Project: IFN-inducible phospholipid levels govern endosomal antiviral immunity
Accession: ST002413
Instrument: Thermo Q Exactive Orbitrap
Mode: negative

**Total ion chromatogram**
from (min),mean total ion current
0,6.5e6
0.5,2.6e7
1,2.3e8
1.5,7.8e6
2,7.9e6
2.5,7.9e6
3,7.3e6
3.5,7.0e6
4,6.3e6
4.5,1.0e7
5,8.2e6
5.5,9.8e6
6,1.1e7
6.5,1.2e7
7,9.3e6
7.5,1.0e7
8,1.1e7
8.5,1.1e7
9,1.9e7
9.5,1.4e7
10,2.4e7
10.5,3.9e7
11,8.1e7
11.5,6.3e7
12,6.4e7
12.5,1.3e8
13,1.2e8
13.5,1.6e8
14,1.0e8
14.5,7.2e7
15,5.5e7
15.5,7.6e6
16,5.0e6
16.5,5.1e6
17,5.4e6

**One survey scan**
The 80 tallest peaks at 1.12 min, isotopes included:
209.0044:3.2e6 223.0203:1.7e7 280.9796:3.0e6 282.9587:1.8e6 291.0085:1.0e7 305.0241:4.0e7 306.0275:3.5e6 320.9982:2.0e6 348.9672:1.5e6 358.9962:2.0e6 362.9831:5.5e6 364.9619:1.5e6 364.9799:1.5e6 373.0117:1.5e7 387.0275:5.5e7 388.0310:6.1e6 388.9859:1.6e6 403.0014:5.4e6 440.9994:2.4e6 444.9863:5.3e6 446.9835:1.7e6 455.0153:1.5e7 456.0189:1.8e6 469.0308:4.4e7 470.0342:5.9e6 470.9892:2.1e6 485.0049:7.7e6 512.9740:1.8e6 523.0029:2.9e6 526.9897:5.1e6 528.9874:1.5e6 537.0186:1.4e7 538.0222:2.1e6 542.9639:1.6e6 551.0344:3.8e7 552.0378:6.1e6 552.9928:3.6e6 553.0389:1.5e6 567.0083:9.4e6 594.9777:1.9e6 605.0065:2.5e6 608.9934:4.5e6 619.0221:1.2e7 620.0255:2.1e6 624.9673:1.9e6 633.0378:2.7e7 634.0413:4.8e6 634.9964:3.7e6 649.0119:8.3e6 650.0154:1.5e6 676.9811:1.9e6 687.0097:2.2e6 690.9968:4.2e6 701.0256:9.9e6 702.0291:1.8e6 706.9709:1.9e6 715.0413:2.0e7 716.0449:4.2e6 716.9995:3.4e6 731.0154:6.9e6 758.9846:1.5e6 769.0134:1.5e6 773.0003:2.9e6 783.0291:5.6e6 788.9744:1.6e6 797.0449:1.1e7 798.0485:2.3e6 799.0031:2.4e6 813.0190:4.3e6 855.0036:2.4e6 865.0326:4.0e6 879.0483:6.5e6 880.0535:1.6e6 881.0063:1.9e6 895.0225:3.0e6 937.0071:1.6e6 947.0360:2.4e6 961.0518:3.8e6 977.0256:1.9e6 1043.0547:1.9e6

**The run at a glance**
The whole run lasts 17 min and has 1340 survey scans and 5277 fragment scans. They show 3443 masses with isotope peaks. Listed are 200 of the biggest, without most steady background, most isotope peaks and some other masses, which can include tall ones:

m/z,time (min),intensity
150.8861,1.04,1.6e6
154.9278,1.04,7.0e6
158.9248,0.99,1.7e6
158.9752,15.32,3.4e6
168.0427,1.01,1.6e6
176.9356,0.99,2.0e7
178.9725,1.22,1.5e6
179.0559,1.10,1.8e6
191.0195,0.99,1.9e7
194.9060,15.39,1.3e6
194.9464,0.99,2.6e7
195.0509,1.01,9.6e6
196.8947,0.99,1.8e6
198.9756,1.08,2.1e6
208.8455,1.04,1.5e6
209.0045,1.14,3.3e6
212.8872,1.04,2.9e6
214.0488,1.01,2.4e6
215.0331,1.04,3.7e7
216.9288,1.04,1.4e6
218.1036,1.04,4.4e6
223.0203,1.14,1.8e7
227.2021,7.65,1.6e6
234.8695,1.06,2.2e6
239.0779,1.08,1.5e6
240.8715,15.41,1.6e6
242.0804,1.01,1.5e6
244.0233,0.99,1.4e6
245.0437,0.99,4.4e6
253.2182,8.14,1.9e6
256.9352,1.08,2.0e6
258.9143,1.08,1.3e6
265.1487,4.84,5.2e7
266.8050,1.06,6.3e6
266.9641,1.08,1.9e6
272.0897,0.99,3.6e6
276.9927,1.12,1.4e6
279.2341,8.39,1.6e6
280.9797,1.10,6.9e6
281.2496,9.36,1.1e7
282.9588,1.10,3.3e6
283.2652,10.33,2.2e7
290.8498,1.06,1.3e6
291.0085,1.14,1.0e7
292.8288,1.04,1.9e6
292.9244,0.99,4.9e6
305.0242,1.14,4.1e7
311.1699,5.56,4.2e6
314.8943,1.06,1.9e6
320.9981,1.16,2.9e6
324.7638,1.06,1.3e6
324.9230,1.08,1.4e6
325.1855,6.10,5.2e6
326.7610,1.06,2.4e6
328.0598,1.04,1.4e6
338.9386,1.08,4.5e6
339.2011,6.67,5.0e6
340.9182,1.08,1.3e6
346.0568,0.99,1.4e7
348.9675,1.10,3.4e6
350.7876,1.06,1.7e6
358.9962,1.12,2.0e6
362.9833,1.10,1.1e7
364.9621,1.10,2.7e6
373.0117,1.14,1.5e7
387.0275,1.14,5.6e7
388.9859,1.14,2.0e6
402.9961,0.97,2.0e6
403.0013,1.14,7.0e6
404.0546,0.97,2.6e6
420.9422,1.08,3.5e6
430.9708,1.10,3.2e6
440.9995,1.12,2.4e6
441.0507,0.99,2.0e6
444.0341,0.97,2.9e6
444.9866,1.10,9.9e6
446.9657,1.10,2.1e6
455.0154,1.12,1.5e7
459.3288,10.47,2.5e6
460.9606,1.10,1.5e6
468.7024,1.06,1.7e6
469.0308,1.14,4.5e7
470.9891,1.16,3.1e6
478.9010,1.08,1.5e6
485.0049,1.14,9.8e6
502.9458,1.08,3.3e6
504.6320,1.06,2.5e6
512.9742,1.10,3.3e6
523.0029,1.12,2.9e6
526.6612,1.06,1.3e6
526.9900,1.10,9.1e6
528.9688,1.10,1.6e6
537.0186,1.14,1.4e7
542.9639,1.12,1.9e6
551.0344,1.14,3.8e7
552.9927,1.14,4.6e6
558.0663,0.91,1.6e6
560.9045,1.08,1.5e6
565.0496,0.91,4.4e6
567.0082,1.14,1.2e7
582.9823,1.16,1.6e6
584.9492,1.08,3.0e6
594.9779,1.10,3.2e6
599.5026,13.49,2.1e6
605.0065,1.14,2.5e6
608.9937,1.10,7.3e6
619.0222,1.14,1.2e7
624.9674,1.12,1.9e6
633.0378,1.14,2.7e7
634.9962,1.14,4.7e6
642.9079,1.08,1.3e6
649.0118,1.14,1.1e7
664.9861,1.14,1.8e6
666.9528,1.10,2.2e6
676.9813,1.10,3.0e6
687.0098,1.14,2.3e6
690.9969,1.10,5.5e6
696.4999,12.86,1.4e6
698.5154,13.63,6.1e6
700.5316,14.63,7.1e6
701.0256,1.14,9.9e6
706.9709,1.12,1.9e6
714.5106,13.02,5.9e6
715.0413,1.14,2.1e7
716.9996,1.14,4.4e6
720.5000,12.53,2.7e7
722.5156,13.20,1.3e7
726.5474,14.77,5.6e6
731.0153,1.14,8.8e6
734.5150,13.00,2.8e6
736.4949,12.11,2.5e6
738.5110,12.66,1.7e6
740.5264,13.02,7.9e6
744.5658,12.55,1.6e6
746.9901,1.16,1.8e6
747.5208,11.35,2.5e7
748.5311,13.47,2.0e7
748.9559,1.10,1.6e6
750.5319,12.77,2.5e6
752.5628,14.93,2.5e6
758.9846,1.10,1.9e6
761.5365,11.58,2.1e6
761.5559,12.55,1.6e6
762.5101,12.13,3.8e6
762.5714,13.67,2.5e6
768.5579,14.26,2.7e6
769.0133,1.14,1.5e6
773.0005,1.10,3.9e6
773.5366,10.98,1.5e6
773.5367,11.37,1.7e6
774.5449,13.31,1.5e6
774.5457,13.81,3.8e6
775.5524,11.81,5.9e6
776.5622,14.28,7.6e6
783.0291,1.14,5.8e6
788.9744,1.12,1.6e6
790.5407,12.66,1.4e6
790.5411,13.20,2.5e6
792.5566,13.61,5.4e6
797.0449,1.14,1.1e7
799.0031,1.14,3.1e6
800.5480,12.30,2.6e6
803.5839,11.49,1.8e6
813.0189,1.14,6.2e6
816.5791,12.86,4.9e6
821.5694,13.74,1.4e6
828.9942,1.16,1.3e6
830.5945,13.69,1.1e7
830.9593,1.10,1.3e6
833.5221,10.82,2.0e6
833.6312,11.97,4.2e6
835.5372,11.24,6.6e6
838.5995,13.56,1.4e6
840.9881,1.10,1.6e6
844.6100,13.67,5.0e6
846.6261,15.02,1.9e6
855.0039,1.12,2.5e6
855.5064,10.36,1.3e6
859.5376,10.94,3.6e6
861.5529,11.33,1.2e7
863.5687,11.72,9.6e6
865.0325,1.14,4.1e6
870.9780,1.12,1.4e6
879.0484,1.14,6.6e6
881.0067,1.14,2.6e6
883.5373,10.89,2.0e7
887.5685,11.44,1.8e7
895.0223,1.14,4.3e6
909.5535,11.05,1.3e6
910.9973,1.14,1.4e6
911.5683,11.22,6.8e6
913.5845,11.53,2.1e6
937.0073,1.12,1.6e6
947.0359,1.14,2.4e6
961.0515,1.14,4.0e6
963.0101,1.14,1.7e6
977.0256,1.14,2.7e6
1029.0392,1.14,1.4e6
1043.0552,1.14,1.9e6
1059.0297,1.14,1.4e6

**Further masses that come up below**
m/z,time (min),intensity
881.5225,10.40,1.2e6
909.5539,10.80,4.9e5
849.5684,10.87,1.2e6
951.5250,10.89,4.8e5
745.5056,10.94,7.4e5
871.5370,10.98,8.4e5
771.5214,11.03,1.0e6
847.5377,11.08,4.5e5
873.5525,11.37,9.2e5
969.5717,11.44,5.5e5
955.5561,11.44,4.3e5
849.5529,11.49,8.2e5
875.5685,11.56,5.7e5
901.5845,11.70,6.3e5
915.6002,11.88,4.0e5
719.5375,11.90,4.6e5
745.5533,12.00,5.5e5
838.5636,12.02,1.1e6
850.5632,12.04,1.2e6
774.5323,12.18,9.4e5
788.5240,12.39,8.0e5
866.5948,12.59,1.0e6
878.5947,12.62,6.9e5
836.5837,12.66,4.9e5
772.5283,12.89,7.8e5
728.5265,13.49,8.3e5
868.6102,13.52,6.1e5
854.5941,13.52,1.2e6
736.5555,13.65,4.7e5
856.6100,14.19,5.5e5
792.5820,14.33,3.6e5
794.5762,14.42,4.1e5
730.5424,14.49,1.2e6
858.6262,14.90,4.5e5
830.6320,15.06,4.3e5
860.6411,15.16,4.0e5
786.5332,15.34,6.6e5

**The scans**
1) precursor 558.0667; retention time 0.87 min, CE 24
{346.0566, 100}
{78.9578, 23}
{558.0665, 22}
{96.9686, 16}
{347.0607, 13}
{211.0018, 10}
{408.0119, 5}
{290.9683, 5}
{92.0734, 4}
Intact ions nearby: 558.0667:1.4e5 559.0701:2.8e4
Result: C15H23N5O14P2, seen as [M-H]-. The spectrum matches Adenosine 5'-diphosphoribose, Nc1ncnc2c1ncn2C1OC(COP(=O)(O)OP(=O)(O)OCC2OC(O)C(O)C2O)C(O)C1O (MSI level 2). Ambiguous: Nc1ncnc2c1ncn2C1OC(COP(=O)(O)OP(=O)(O)OCC(O)C(O)C(O)C=O)C(O)C1O fits too. Belongs to Nucleosides, nucleotides, and analogues > Purine nucleotides.
Annotated peaks: 211.0018: C5H8O7P-; 290.9683: C5H9O10P2-; 346.0566: C10H13N5O7P-; 558.0665: C15H22N5O14P2- (precursor)

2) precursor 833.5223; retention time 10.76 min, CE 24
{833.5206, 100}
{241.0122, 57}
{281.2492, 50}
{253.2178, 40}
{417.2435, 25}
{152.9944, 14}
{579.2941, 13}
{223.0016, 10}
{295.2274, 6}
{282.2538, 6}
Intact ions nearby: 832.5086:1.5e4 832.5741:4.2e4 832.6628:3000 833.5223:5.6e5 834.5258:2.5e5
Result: PI 16:1_18:1, C43H79O13P, [M-H]-; phosphatidylinositol by its class-specific fragments. Chain lengths come from the fragments; sn-positions and double-bond positions are open.
Annotated peaks: 223.0016: C6H8O7P-; 241.0122: C6H10O8P-; 253.2178: C16H29O2-; 281.2492: C18H33O2-; 417.2435: C28H33O3-; 579.2941: C27H48O11P-; 833.5206: C43H78O13P- (precursor)

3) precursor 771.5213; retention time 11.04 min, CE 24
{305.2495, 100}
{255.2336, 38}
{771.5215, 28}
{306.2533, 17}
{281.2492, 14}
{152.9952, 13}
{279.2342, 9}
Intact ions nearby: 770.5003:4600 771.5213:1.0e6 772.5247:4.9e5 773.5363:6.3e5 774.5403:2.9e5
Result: Lipid: PG 16:0_20:3 (C42H77O10P, [M-H]-).
Annotated peaks: 152.9952: C3H6O5P-; 255.2336: C16H31O2-; 279.2342: C18H31O2-; 281.2492: C18H33O2-; 305.2495: C20H33O2-; 771.5215: C42H76O10P- (precursor)

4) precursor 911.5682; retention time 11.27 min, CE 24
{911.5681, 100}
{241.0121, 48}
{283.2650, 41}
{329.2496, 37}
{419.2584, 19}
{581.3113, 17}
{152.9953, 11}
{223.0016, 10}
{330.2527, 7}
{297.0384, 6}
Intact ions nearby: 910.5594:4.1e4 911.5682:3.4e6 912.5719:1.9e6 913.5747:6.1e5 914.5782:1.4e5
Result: Level 3: PI 18:0_22:5 | C49H85O13P | [M-H]-. Double-bond positions are not determined.
Annotated peaks: 152.9953: C3H6O5P-; 223.0016: C6H8O7P-; 241.0121: C6H10O8P-; 283.2650: C18H35O2-; 297.0384: C9H14O9P-; 329.2496: C22H33O2-; 419.2584: C21H40O6P-; 581.3113: C27H50O11P-; 911.5681: C49H84O13P- (precursor)

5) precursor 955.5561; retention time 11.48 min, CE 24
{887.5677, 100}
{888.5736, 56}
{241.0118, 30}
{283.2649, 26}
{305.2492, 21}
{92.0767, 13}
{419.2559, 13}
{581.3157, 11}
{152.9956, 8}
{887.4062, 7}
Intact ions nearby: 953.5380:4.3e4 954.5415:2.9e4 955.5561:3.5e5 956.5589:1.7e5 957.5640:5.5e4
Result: Probably PI 38:3, C47H85O13P, as [M-H+HCOONa]-. This ion alone may not settle the call. Confidence 0.87.
Annotated peaks: 283.2649: C18H35O2-; 305.2492: C20H33O2-; 419.2559: C19H41NaO6P-; 887.5677: C47H84O13P-; 888.5736: C47H85O13P-•

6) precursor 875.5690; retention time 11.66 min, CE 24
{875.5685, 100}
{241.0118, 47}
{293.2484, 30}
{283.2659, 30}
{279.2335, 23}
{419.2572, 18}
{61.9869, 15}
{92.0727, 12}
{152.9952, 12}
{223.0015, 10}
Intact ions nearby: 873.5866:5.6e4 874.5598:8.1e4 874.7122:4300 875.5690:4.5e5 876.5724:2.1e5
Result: Lipid: PI 18:0_19:2 (C46H85O13P, [M-H]-).
Annotated peaks: 152.9952: C3H6O5P-; 223.0015: C6H8O7P-; 241.0118: C6H10O8P-; 279.2335: C18H31O2-; 293.2484: C19H33O2-; 419.2572: C21H40O6P-; 875.5685: C46H84O13P- (precursor)

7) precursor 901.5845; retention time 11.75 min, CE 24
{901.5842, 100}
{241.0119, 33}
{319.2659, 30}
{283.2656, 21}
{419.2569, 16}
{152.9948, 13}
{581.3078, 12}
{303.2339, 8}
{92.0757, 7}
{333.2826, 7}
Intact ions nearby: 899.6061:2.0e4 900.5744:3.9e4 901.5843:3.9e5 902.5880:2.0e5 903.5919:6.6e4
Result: Fragments are those of a phosphatidylinositol. Mass fits PI 18:0_21:3, C48H87O13P, as [M-H]-.
Annotated peaks: 241.0119: C6H10O8P-; 283.2656: C18H35O2-; 303.2339: C20H31O2-; 319.2659: C21H35O2-; 419.2569: C21H40O6P-; 901.5842: C48H86O13P- (precursor)

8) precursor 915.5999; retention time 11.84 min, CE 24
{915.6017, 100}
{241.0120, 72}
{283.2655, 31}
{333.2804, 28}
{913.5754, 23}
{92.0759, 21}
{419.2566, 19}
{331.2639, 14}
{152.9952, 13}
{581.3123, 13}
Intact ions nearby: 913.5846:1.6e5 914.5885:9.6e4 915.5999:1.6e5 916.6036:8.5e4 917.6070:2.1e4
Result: Level 3: PI 18:0_22:3 | C49H89O13P | [M-H]-. Chain lengths come from the fragments; sn-positions and double-bond positions are open.
Annotated peaks: 152.9952: C3H6O5P-; 241.0120: C6H10O8P-; 283.2655: C18H35O2-; 333.2804: C22H37O2-; 419.2566: C21H40O6P-; 581.3123: C27H50O11P-; 915.6017: C49H88O13P- (precursor)

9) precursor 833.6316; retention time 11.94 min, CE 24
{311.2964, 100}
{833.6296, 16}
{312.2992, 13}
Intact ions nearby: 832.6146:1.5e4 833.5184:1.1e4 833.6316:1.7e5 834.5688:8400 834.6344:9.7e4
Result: Level 3: PG 20:0_20:0 | C46H91O10P | [M-H]-.
Annotated peaks: 311.2964: C20H39O2-; 833.6296: C46H90O10P- (precursor)

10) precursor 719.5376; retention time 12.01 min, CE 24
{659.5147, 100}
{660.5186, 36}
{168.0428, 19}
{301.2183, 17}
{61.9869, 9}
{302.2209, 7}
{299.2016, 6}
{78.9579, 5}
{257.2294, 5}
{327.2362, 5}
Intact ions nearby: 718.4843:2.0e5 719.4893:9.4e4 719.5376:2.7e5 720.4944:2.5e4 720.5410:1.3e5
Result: [M+HCOO]- of SM 32:1;O2, C37H75N2O6P (rule-based lipid annotation).
Annotated peaks: 168.0428: C4H11NO4P-; 299.2016: C20H27O2-; 301.2183: C20H29O2-; 659.5147: C36H72N2O6P-

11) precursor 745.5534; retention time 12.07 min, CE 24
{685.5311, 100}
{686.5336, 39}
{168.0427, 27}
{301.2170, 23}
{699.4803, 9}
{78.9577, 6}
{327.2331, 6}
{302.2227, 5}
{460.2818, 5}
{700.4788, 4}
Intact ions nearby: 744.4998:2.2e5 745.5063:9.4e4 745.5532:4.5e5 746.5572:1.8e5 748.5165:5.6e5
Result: Lipid: SM 34:2;O2 (C39H77N2O6P, [M+HCOO]-).
Annotated peaks: 168.0427: C4H11NO4P-; 301.2170: C20H29O2-; 327.2331: C22H31O2-; 685.5311: C38H74N2O6P-

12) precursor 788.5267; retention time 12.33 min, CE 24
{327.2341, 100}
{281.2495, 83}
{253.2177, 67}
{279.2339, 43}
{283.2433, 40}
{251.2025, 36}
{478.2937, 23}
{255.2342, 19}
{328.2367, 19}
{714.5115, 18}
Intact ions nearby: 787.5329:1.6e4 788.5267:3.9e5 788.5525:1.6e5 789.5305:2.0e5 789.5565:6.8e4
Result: Lipid: PE 18:1_22:6 (C45H76NO8P, [M-H]-). Chain lengths come from the fragments; sn-positions and double-bond positions are open.
Annotated peaks: 251.2025: C16H27O2-; 253.2177: C16H29O2-; 255.2342: C16H31O2-; 279.2339: C18H31O2-; 281.2495: C18H33O2-; 283.2433: C21H31-; 327.2341: C22H31O2-; 478.2937: C23H45NO7P-

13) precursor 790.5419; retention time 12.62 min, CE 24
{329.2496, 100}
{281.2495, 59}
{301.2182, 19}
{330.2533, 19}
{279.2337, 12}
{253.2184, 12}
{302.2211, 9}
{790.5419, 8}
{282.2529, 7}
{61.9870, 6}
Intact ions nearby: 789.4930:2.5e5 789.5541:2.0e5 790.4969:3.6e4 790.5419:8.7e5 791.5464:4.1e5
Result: Level 3: PE 18:1_22:5 | C45H78NO8P | [M-H]-.
Annotated peaks: 253.2184: C16H29O2-; 279.2337: C18H31O2-; 281.2495: C18H33O2-; 301.2182: C20H29O2-; 329.2496: C22H33O2-; 790.5419: C45H77NO8P- (precursor)

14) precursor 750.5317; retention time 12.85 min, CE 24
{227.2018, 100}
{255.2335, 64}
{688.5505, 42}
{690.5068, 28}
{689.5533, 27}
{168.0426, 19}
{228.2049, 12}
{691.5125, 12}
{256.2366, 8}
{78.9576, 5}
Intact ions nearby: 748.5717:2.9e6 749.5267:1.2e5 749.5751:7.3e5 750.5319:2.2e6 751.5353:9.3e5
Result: Fragments are those of a phosphatidylcholine. Mass fits PC 14:0_16:0, C38H76NO8P, as [M+HCOO]-.
Annotated peaks: 168.0426: C4H11NO4P-; 227.2018: C14H27O2-; 255.2335: C16H31O2-

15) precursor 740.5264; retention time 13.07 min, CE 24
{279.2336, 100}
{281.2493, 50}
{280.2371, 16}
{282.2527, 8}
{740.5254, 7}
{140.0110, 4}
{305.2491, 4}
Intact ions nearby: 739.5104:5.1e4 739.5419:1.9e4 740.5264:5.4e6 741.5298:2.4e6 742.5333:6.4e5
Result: phosphatidylethanolamine; PE 18:1_18:2; C41H76NO8P; [M-H]-.
Annotated peaks: 279.2336: C18H31O2-; 281.2493: C18H33O2-; 305.2491: C20H33O2-; 740.5254: C41H75NO8P- (precursor)

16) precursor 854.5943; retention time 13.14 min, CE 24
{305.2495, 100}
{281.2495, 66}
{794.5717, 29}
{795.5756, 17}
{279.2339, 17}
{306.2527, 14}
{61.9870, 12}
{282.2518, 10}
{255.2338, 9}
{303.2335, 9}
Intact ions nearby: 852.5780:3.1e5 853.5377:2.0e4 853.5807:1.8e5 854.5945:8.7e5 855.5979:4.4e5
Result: The fragments point to phosphatidylcholine: PC 18:1_20:3, C46H84NO8P, [M+HCOO]-.
Annotated peaks: 255.2338: C16H31O2-; 279.2339: C18H31O2-; 281.2495: C18H33O2-; 303.2335: C20H31O2-; 305.2495: C20H33O2-; 794.5717: C45H81NO8P-

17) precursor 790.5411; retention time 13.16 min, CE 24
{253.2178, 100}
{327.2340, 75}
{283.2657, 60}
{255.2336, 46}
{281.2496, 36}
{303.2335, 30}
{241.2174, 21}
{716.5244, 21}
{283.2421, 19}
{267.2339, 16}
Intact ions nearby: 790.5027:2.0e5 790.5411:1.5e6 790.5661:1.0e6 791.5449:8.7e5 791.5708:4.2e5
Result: [M-H]- of PE 18:0_22:6, C45H78NO8P (rule-based lipid annotation).
Annotated peaks: 241.2174: C15H29O2-; 253.2178: C16H29O2-; 255.2336: C16H31O2-; 267.2339: C17H31O2-; 281.2496: C18H33O2-; 283.2657: C18H35O2-; 303.2335: C20H31O2-; 327.2340: C22H31O2-

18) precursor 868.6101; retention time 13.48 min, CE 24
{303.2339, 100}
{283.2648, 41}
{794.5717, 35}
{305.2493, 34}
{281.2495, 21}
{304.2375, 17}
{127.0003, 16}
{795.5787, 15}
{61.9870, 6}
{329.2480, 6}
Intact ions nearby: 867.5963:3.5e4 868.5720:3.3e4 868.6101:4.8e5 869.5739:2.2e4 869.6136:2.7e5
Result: [M+CH3COO]- of PC 38:4, C46H84NO8P (rule-based lipid annotation). Only the total of carbons and double bonds is known.
Annotated peaks: 281.2495: C18H33O2-; 283.2648: C18H35O2-; 303.2339: C20H31O2-; 305.2493: C20H33O2-; 794.5717: C45H81NO8P-; 795.5787: C45H82NO8P-•

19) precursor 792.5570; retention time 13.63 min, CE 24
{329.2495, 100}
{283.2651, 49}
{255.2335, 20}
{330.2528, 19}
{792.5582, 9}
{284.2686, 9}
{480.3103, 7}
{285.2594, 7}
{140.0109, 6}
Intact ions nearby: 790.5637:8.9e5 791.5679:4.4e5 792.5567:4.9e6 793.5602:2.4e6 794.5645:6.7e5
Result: The fragments point to phosphatidylethanolamine: PE 18:0_22:5, C45H80NO8P, [M-H]-.
Annotated peaks: 255.2335: C16H31O2-; 283.2651: C18H35O2-; 285.2594: C21H33-; 329.2495: C22H33O2-; 480.3103: C23H47NO7P-; 792.5582: C45H79NO8P- (precursor)

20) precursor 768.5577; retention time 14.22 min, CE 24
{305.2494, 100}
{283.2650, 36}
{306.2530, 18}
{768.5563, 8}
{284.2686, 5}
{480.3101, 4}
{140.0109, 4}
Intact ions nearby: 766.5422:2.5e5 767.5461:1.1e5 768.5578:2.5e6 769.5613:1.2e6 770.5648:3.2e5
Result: The fragments point to phosphatidylethanolamine: PE 18:0_20:3, C43H80NO8P, [M-H]-.
Annotated peaks: 283.2650: C18H35O2-; 305.2494: C20H33O2-; 480.3101: C23H47NO7P-; 768.5563: C43H79NO8P- (precursor)

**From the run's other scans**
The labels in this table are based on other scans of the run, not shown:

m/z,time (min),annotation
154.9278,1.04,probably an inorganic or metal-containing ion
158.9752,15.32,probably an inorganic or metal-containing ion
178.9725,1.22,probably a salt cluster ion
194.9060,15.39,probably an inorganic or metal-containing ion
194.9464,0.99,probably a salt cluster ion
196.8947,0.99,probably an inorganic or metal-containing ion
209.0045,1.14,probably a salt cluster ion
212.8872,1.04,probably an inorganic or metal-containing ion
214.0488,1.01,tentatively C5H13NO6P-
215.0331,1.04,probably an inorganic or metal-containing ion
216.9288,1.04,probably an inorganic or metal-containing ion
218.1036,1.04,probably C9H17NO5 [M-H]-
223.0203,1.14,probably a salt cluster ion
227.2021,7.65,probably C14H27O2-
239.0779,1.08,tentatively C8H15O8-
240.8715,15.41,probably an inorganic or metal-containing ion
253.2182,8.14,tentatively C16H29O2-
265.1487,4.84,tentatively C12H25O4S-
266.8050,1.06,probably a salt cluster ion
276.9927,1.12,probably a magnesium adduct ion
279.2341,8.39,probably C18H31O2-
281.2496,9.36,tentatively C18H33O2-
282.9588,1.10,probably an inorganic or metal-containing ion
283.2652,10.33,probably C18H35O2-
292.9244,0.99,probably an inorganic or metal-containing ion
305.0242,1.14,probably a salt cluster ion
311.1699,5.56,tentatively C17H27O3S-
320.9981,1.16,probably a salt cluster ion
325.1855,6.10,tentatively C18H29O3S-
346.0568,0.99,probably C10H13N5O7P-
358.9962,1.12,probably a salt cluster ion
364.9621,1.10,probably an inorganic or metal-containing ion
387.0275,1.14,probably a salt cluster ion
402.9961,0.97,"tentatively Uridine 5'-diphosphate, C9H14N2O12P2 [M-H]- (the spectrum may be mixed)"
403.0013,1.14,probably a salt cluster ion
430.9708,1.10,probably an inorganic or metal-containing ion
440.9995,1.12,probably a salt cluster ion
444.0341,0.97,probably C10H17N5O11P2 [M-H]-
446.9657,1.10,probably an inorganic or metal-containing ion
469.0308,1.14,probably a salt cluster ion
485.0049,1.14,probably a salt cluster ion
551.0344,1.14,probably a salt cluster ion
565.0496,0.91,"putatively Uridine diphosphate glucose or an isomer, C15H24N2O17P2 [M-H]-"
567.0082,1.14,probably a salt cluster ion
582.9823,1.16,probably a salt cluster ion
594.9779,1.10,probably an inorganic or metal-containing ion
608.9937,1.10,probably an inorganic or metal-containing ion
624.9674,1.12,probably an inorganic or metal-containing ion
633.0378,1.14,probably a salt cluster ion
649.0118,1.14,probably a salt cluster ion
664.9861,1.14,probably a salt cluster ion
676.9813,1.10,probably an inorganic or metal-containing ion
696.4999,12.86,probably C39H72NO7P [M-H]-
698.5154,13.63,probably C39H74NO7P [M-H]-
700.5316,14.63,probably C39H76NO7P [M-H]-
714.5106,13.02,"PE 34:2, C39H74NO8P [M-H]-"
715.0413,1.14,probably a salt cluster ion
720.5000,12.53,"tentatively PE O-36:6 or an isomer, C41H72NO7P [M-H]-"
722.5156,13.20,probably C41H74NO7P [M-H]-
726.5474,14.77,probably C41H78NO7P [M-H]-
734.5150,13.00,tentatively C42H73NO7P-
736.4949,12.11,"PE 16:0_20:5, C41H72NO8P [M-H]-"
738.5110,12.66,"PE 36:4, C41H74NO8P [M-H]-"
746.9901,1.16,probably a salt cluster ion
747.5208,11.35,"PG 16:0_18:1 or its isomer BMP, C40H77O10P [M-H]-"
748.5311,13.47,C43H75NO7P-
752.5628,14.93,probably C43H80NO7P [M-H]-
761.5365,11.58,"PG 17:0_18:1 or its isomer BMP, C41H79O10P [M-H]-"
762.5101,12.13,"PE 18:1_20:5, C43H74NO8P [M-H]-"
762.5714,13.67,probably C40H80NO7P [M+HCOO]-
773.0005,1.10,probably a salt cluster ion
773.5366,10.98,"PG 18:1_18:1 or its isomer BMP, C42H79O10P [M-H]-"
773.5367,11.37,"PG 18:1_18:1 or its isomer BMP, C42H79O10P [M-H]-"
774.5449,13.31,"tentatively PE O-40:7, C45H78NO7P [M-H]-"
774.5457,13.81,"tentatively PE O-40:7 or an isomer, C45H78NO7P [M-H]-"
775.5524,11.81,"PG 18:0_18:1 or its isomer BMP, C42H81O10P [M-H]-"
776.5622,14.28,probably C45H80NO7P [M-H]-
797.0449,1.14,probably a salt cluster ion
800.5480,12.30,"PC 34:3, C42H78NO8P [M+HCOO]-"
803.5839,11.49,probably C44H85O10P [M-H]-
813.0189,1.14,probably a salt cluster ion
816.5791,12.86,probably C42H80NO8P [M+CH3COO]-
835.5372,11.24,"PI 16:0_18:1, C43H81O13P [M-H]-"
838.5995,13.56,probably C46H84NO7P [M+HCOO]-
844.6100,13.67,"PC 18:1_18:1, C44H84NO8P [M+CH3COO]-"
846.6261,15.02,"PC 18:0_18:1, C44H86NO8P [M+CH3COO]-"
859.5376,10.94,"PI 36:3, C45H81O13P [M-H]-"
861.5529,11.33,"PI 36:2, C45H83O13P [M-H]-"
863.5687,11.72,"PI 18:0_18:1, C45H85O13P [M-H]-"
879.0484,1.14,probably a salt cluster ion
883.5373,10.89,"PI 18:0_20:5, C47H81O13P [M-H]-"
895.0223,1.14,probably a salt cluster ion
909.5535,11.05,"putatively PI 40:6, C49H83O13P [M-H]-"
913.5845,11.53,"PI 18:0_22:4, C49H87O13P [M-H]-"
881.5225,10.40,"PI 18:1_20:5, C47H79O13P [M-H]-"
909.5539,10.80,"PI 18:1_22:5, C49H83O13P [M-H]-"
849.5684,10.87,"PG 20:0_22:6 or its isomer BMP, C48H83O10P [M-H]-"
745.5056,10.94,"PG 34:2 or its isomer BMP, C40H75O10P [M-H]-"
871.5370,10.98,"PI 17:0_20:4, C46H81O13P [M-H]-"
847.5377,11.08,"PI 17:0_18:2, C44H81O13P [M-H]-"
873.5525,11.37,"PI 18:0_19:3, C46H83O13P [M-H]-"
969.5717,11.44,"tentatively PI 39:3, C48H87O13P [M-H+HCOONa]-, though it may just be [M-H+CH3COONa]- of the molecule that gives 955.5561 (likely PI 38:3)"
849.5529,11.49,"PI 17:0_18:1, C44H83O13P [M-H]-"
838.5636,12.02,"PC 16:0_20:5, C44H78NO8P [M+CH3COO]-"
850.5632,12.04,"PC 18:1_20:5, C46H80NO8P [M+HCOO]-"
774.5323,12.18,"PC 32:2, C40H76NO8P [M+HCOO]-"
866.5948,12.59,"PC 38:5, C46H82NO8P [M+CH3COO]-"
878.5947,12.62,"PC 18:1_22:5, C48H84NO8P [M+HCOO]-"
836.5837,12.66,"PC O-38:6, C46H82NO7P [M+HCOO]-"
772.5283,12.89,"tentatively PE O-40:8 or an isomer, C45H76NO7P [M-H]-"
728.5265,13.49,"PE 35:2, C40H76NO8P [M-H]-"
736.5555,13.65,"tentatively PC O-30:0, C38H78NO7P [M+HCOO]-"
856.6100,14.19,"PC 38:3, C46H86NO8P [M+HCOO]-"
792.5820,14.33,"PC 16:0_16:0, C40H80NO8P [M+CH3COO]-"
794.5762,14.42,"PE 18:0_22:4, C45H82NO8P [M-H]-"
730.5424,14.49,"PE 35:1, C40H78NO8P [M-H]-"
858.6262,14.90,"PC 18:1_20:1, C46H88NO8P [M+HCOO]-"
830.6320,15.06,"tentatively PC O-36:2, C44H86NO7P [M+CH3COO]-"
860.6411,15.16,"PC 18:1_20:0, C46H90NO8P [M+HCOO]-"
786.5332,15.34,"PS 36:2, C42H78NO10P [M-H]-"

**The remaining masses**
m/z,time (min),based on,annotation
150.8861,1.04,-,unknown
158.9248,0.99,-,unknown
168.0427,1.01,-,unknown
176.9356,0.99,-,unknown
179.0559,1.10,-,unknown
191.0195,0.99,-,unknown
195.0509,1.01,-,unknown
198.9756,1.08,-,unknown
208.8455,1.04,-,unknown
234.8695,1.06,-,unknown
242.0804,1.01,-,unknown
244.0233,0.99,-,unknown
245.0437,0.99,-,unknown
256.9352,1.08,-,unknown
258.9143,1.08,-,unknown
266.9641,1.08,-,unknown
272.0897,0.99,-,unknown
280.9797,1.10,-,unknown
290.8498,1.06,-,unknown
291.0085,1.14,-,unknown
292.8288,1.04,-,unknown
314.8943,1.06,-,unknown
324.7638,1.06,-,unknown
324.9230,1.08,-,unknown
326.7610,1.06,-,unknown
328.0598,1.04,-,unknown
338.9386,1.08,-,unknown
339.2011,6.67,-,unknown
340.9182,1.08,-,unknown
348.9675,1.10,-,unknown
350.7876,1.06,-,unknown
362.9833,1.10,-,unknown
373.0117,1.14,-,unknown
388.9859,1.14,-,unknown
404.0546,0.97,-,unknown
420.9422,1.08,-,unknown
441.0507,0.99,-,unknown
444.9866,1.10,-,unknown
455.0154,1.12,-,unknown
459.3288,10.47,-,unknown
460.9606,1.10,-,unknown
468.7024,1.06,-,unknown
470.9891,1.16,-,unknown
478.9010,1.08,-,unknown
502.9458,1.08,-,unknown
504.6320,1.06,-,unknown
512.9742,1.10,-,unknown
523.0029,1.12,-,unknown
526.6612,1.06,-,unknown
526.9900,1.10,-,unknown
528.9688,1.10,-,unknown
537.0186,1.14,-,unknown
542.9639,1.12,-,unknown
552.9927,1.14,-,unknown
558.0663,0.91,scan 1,"putatively Adenosine 5'-diphosphoribose or an isomer, C15H23N5O14P2 [M-H]-"
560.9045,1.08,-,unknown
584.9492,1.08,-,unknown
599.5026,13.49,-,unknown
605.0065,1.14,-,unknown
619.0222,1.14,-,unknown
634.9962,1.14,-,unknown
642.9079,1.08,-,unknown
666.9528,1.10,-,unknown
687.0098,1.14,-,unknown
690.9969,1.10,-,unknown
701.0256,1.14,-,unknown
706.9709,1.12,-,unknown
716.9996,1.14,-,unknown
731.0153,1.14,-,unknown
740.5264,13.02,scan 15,"PE 18:1_18:2, C41H76NO8P [M-H]-"
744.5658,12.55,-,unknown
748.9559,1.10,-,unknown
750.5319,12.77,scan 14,"PC 14:0_16:0, C38H76NO8P [M+HCOO]-"
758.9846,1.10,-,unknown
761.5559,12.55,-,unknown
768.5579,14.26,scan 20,"PE 18:0_20:3, C43H80NO8P [M-H]-"
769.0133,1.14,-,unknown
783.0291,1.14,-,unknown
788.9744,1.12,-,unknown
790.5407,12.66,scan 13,"PE 18:1_22:5, C45H78NO8P [M-H]-"
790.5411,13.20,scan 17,"PE 18:0_22:6, C45H78NO8P [M-H]-"
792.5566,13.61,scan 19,"PE 18:0_22:5, C45H80NO8P [M-H]-"
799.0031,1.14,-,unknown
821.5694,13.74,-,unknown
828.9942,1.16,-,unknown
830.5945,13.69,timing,probably [M+HCOO]- of the molecule that gives 844.6100 (PC 18:1_18:1)
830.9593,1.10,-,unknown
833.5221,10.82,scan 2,"PI 16:1_18:1, C43H79O13P [M-H]-"
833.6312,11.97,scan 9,"PG 20:0_20:0 or its isomer BMP, C46H91O10P [M-H]-"
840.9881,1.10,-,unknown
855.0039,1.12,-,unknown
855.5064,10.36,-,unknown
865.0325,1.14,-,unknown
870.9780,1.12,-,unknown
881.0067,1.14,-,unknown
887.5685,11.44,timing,probably [M-H]- of the molecule that gives 955.5561 (likely PI 38:3)
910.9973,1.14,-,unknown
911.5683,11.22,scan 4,"PI 18:0_22:5, C49H85O13P [M-H]-"
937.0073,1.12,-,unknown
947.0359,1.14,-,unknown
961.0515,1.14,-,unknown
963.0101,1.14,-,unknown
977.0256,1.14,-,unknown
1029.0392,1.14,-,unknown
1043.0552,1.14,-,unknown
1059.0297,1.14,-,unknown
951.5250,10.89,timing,probably [M-H+HCOONa]- of the molecule that gives 883.5373 (PI 18:0_20:5)
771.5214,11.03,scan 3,"PG 16:0_20:3 or its isomer BMP, C42H77O10P [M-H]-"
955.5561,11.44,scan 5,"likely PI 38:3, C47H85O13P [M-H+HCOONa]-"
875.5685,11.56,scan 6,"PI 18:0_19:2, C46H85O13P [M-H]-"
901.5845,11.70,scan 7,"PI 18:0_21:3, C48H87O13P [M-H]-"
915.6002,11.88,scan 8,"PI 18:0_22:3, C49H89O13P [M-H]-"
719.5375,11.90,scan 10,"SM 32:1;O2, C37H75N2O6P [M+HCOO]-"
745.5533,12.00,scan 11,"SM 34:2;O2, C39H77N2O6P [M+HCOO]-"
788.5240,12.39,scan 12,"PE 18:1_22:6, C45H76NO8P [M-H]-"
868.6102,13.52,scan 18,"PC 38:4, C46H84NO8P [M+CH3COO]-"
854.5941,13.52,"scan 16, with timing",probably [M+HCOO]- of the molecule that gives 868.6102 (PC 38:4)

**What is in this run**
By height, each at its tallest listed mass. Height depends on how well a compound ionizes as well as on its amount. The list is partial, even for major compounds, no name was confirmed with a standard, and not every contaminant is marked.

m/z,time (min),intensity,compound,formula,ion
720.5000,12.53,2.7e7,tentatively PE O-36:6 or an isomer,C41H72NO7P,[M-H]-
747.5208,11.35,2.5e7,PG 16:0_18:1 or its isomer BMP,C40H77O10P,[M-H]-
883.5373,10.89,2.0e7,PI 18:0_20:5,C47H81O13P,[M-H]-
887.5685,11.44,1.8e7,likely PI 38:3,C47H85O13P,probably [M-H]-
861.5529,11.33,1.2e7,PI 36:2,C45H83O13P,[M-H]-
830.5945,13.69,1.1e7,PC 18:1_18:1,C44H84NO8P,probably [M+HCOO]-
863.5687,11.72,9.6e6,PI 18:0_18:1,C45H85O13P,[M-H]-
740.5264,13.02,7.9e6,PE 18:1_18:2,C41H76NO8P,[M-H]-
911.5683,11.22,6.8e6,PI 18:0_22:5,C49H85O13P,[M-H]-
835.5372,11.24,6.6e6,PI 16:0_18:1,C43H81O13P,[M-H]-
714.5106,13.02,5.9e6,PE 34:2,C39H74NO8P,[M-H]-
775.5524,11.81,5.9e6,PG 18:0_18:1 or its isomer BMP,C42H81O10P,[M-H]-
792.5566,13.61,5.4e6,PE 18:0_22:5,C45H80NO8P,[M-H]-
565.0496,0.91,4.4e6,putatively Uridine diphosphate glucose or an isomer,C15H24N2O17P2,[M-H]-
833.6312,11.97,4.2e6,PG 20:0_20:0 or its isomer BMP,C46H91O10P,[M-H]-
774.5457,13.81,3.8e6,tentatively PE O-40:7 or an isomer,C45H78NO7P,[M-H]-
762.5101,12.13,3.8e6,PE 18:1_20:5,C43H74NO8P,[M-H]-
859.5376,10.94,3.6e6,PI 36:3,C45H81O13P,[M-H]-
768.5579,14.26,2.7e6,PE 18:0_20:3,C43H80NO8P,[M-H]-
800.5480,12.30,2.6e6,PC 34:3,C42H78NO8P,[M+HCOO]-
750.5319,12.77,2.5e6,PC 14:0_16:0,C38H76NO8P,[M+HCOO]-
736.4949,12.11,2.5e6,PE 16:0_20:5,C41H72NO8P,[M-H]-
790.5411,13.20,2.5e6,PE 18:0_22:6,C45H78NO8P,[M-H]-
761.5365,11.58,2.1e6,PG 17:0_18:1 or its isomer BMP,C41H79O10P,[M-H]-
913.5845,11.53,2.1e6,PI 18:0_22:4,C49H87O13P,[M-H]-
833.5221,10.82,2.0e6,PI 16:1_18:1,C43H79O13P,[M-H]-
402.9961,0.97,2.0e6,tentatively Uridine 5'-diphosphate (the spectrum may be mixed),C9H14N2O12P2,[M-H]-
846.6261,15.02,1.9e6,PC 18:0_18:1,C44H86NO8P,[M+CH3COO]-
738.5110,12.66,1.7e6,PE 36:4,C41H74NO8P,[M-H]-
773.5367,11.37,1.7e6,PG 18:1_18:1 or its isomer BMP,C42H79O10P,[M-H]-
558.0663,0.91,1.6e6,putatively Adenosine 5'-diphosphoribose or an isomer,C15H23N5O14P2,[M-H]-
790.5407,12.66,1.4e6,PE 18:1_22:5,C45H78NO8P,[M-H]-
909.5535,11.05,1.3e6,putatively PI 40:6,C49H83O13P,[M-H]-
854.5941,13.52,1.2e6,PC 38:4,C46H84NO8P,probably [M+HCOO]-
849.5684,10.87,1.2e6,PG 20:0_22:6 or its isomer BMP,C48H83O10P,[M-H]-
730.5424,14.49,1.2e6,PE 35:1,C40H78NO8P,[M-H]-
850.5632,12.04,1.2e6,PC 18:1_20:5,C46H80NO8P,[M+HCOO]-
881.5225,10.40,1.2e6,PI 18:1_20:5,C47H79O13P,[M-H]-
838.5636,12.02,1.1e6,PC 16:0_20:5,C44H78NO8P,[M+CH3COO]-
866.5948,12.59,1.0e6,PC 38:5,C46H82NO8P,[M+CH3COO]-
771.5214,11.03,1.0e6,PG 16:0_20:3 or its isomer BMP,C42H77O10P,[M-H]-
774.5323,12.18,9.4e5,PC 32:2,C40H76NO8P,[M+HCOO]-
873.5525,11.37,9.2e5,PI 18:0_19:3,C46H83O13P,[M-H]-
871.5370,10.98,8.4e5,PI 17:0_20:4,C46H81O13P,[M-H]-
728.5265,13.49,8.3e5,PE 35:2,C40H76NO8P,[M-H]-
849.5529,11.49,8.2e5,PI 17:0_18:1,C44H83O13P,[M-H]-
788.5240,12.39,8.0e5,PE 18:1_22:6,C45H76NO8P,[M-H]-
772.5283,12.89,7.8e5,tentatively PE O-40:8 or an isomer,C45H76NO7P,[M-H]-
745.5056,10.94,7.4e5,PG 34:2 or its isomer BMP,C40H75O10P,[M-H]-
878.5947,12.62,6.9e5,PC 18:1_22:5,C48H84NO8P,[M+HCOO]-
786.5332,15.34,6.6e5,PS 36:2,C42H78NO10P,[M-H]-
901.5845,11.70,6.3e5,PI 18:0_21:3,C48H87O13P,[M-H]-
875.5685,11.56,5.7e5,PI 18:0_19:2,C46H85O13P,[M-H]-
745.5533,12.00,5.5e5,SM 34:2;O2,C39H77N2O6P,[M+HCOO]-
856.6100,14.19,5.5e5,PC 38:3,C46H86NO8P,[M+HCOO]-
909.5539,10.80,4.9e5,PI 18:1_22:5,C49H83O13P,[M-H]-
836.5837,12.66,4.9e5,PC O-38:6,C46H82NO7P,[M+HCOO]-
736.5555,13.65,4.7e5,tentatively PC O-30:0,C38H78NO7P,[M+HCOO]-
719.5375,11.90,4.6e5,SM 32:1;O2,C37H75N2O6P,[M+HCOO]-
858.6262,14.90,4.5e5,PC 18:1_20:1,C46H88NO8P,[M+HCOO]-
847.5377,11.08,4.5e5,PI 17:0_18:2,C44H81O13P,[M-H]-
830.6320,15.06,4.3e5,tentatively PC O-36:2,C44H86NO7P,[M+CH3COO]-
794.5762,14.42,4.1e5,PE 18:0_22:4,C45H82NO8P,[M-H]-
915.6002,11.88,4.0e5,PI 18:0_22:3,C49H89O13P,[M-H]-
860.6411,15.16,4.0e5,PC 18:1_20:0,C46H90NO8P,[M+HCOO]-
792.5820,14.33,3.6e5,PC 16:0_16:0,C40H80NO8P,[M+CH3COO]-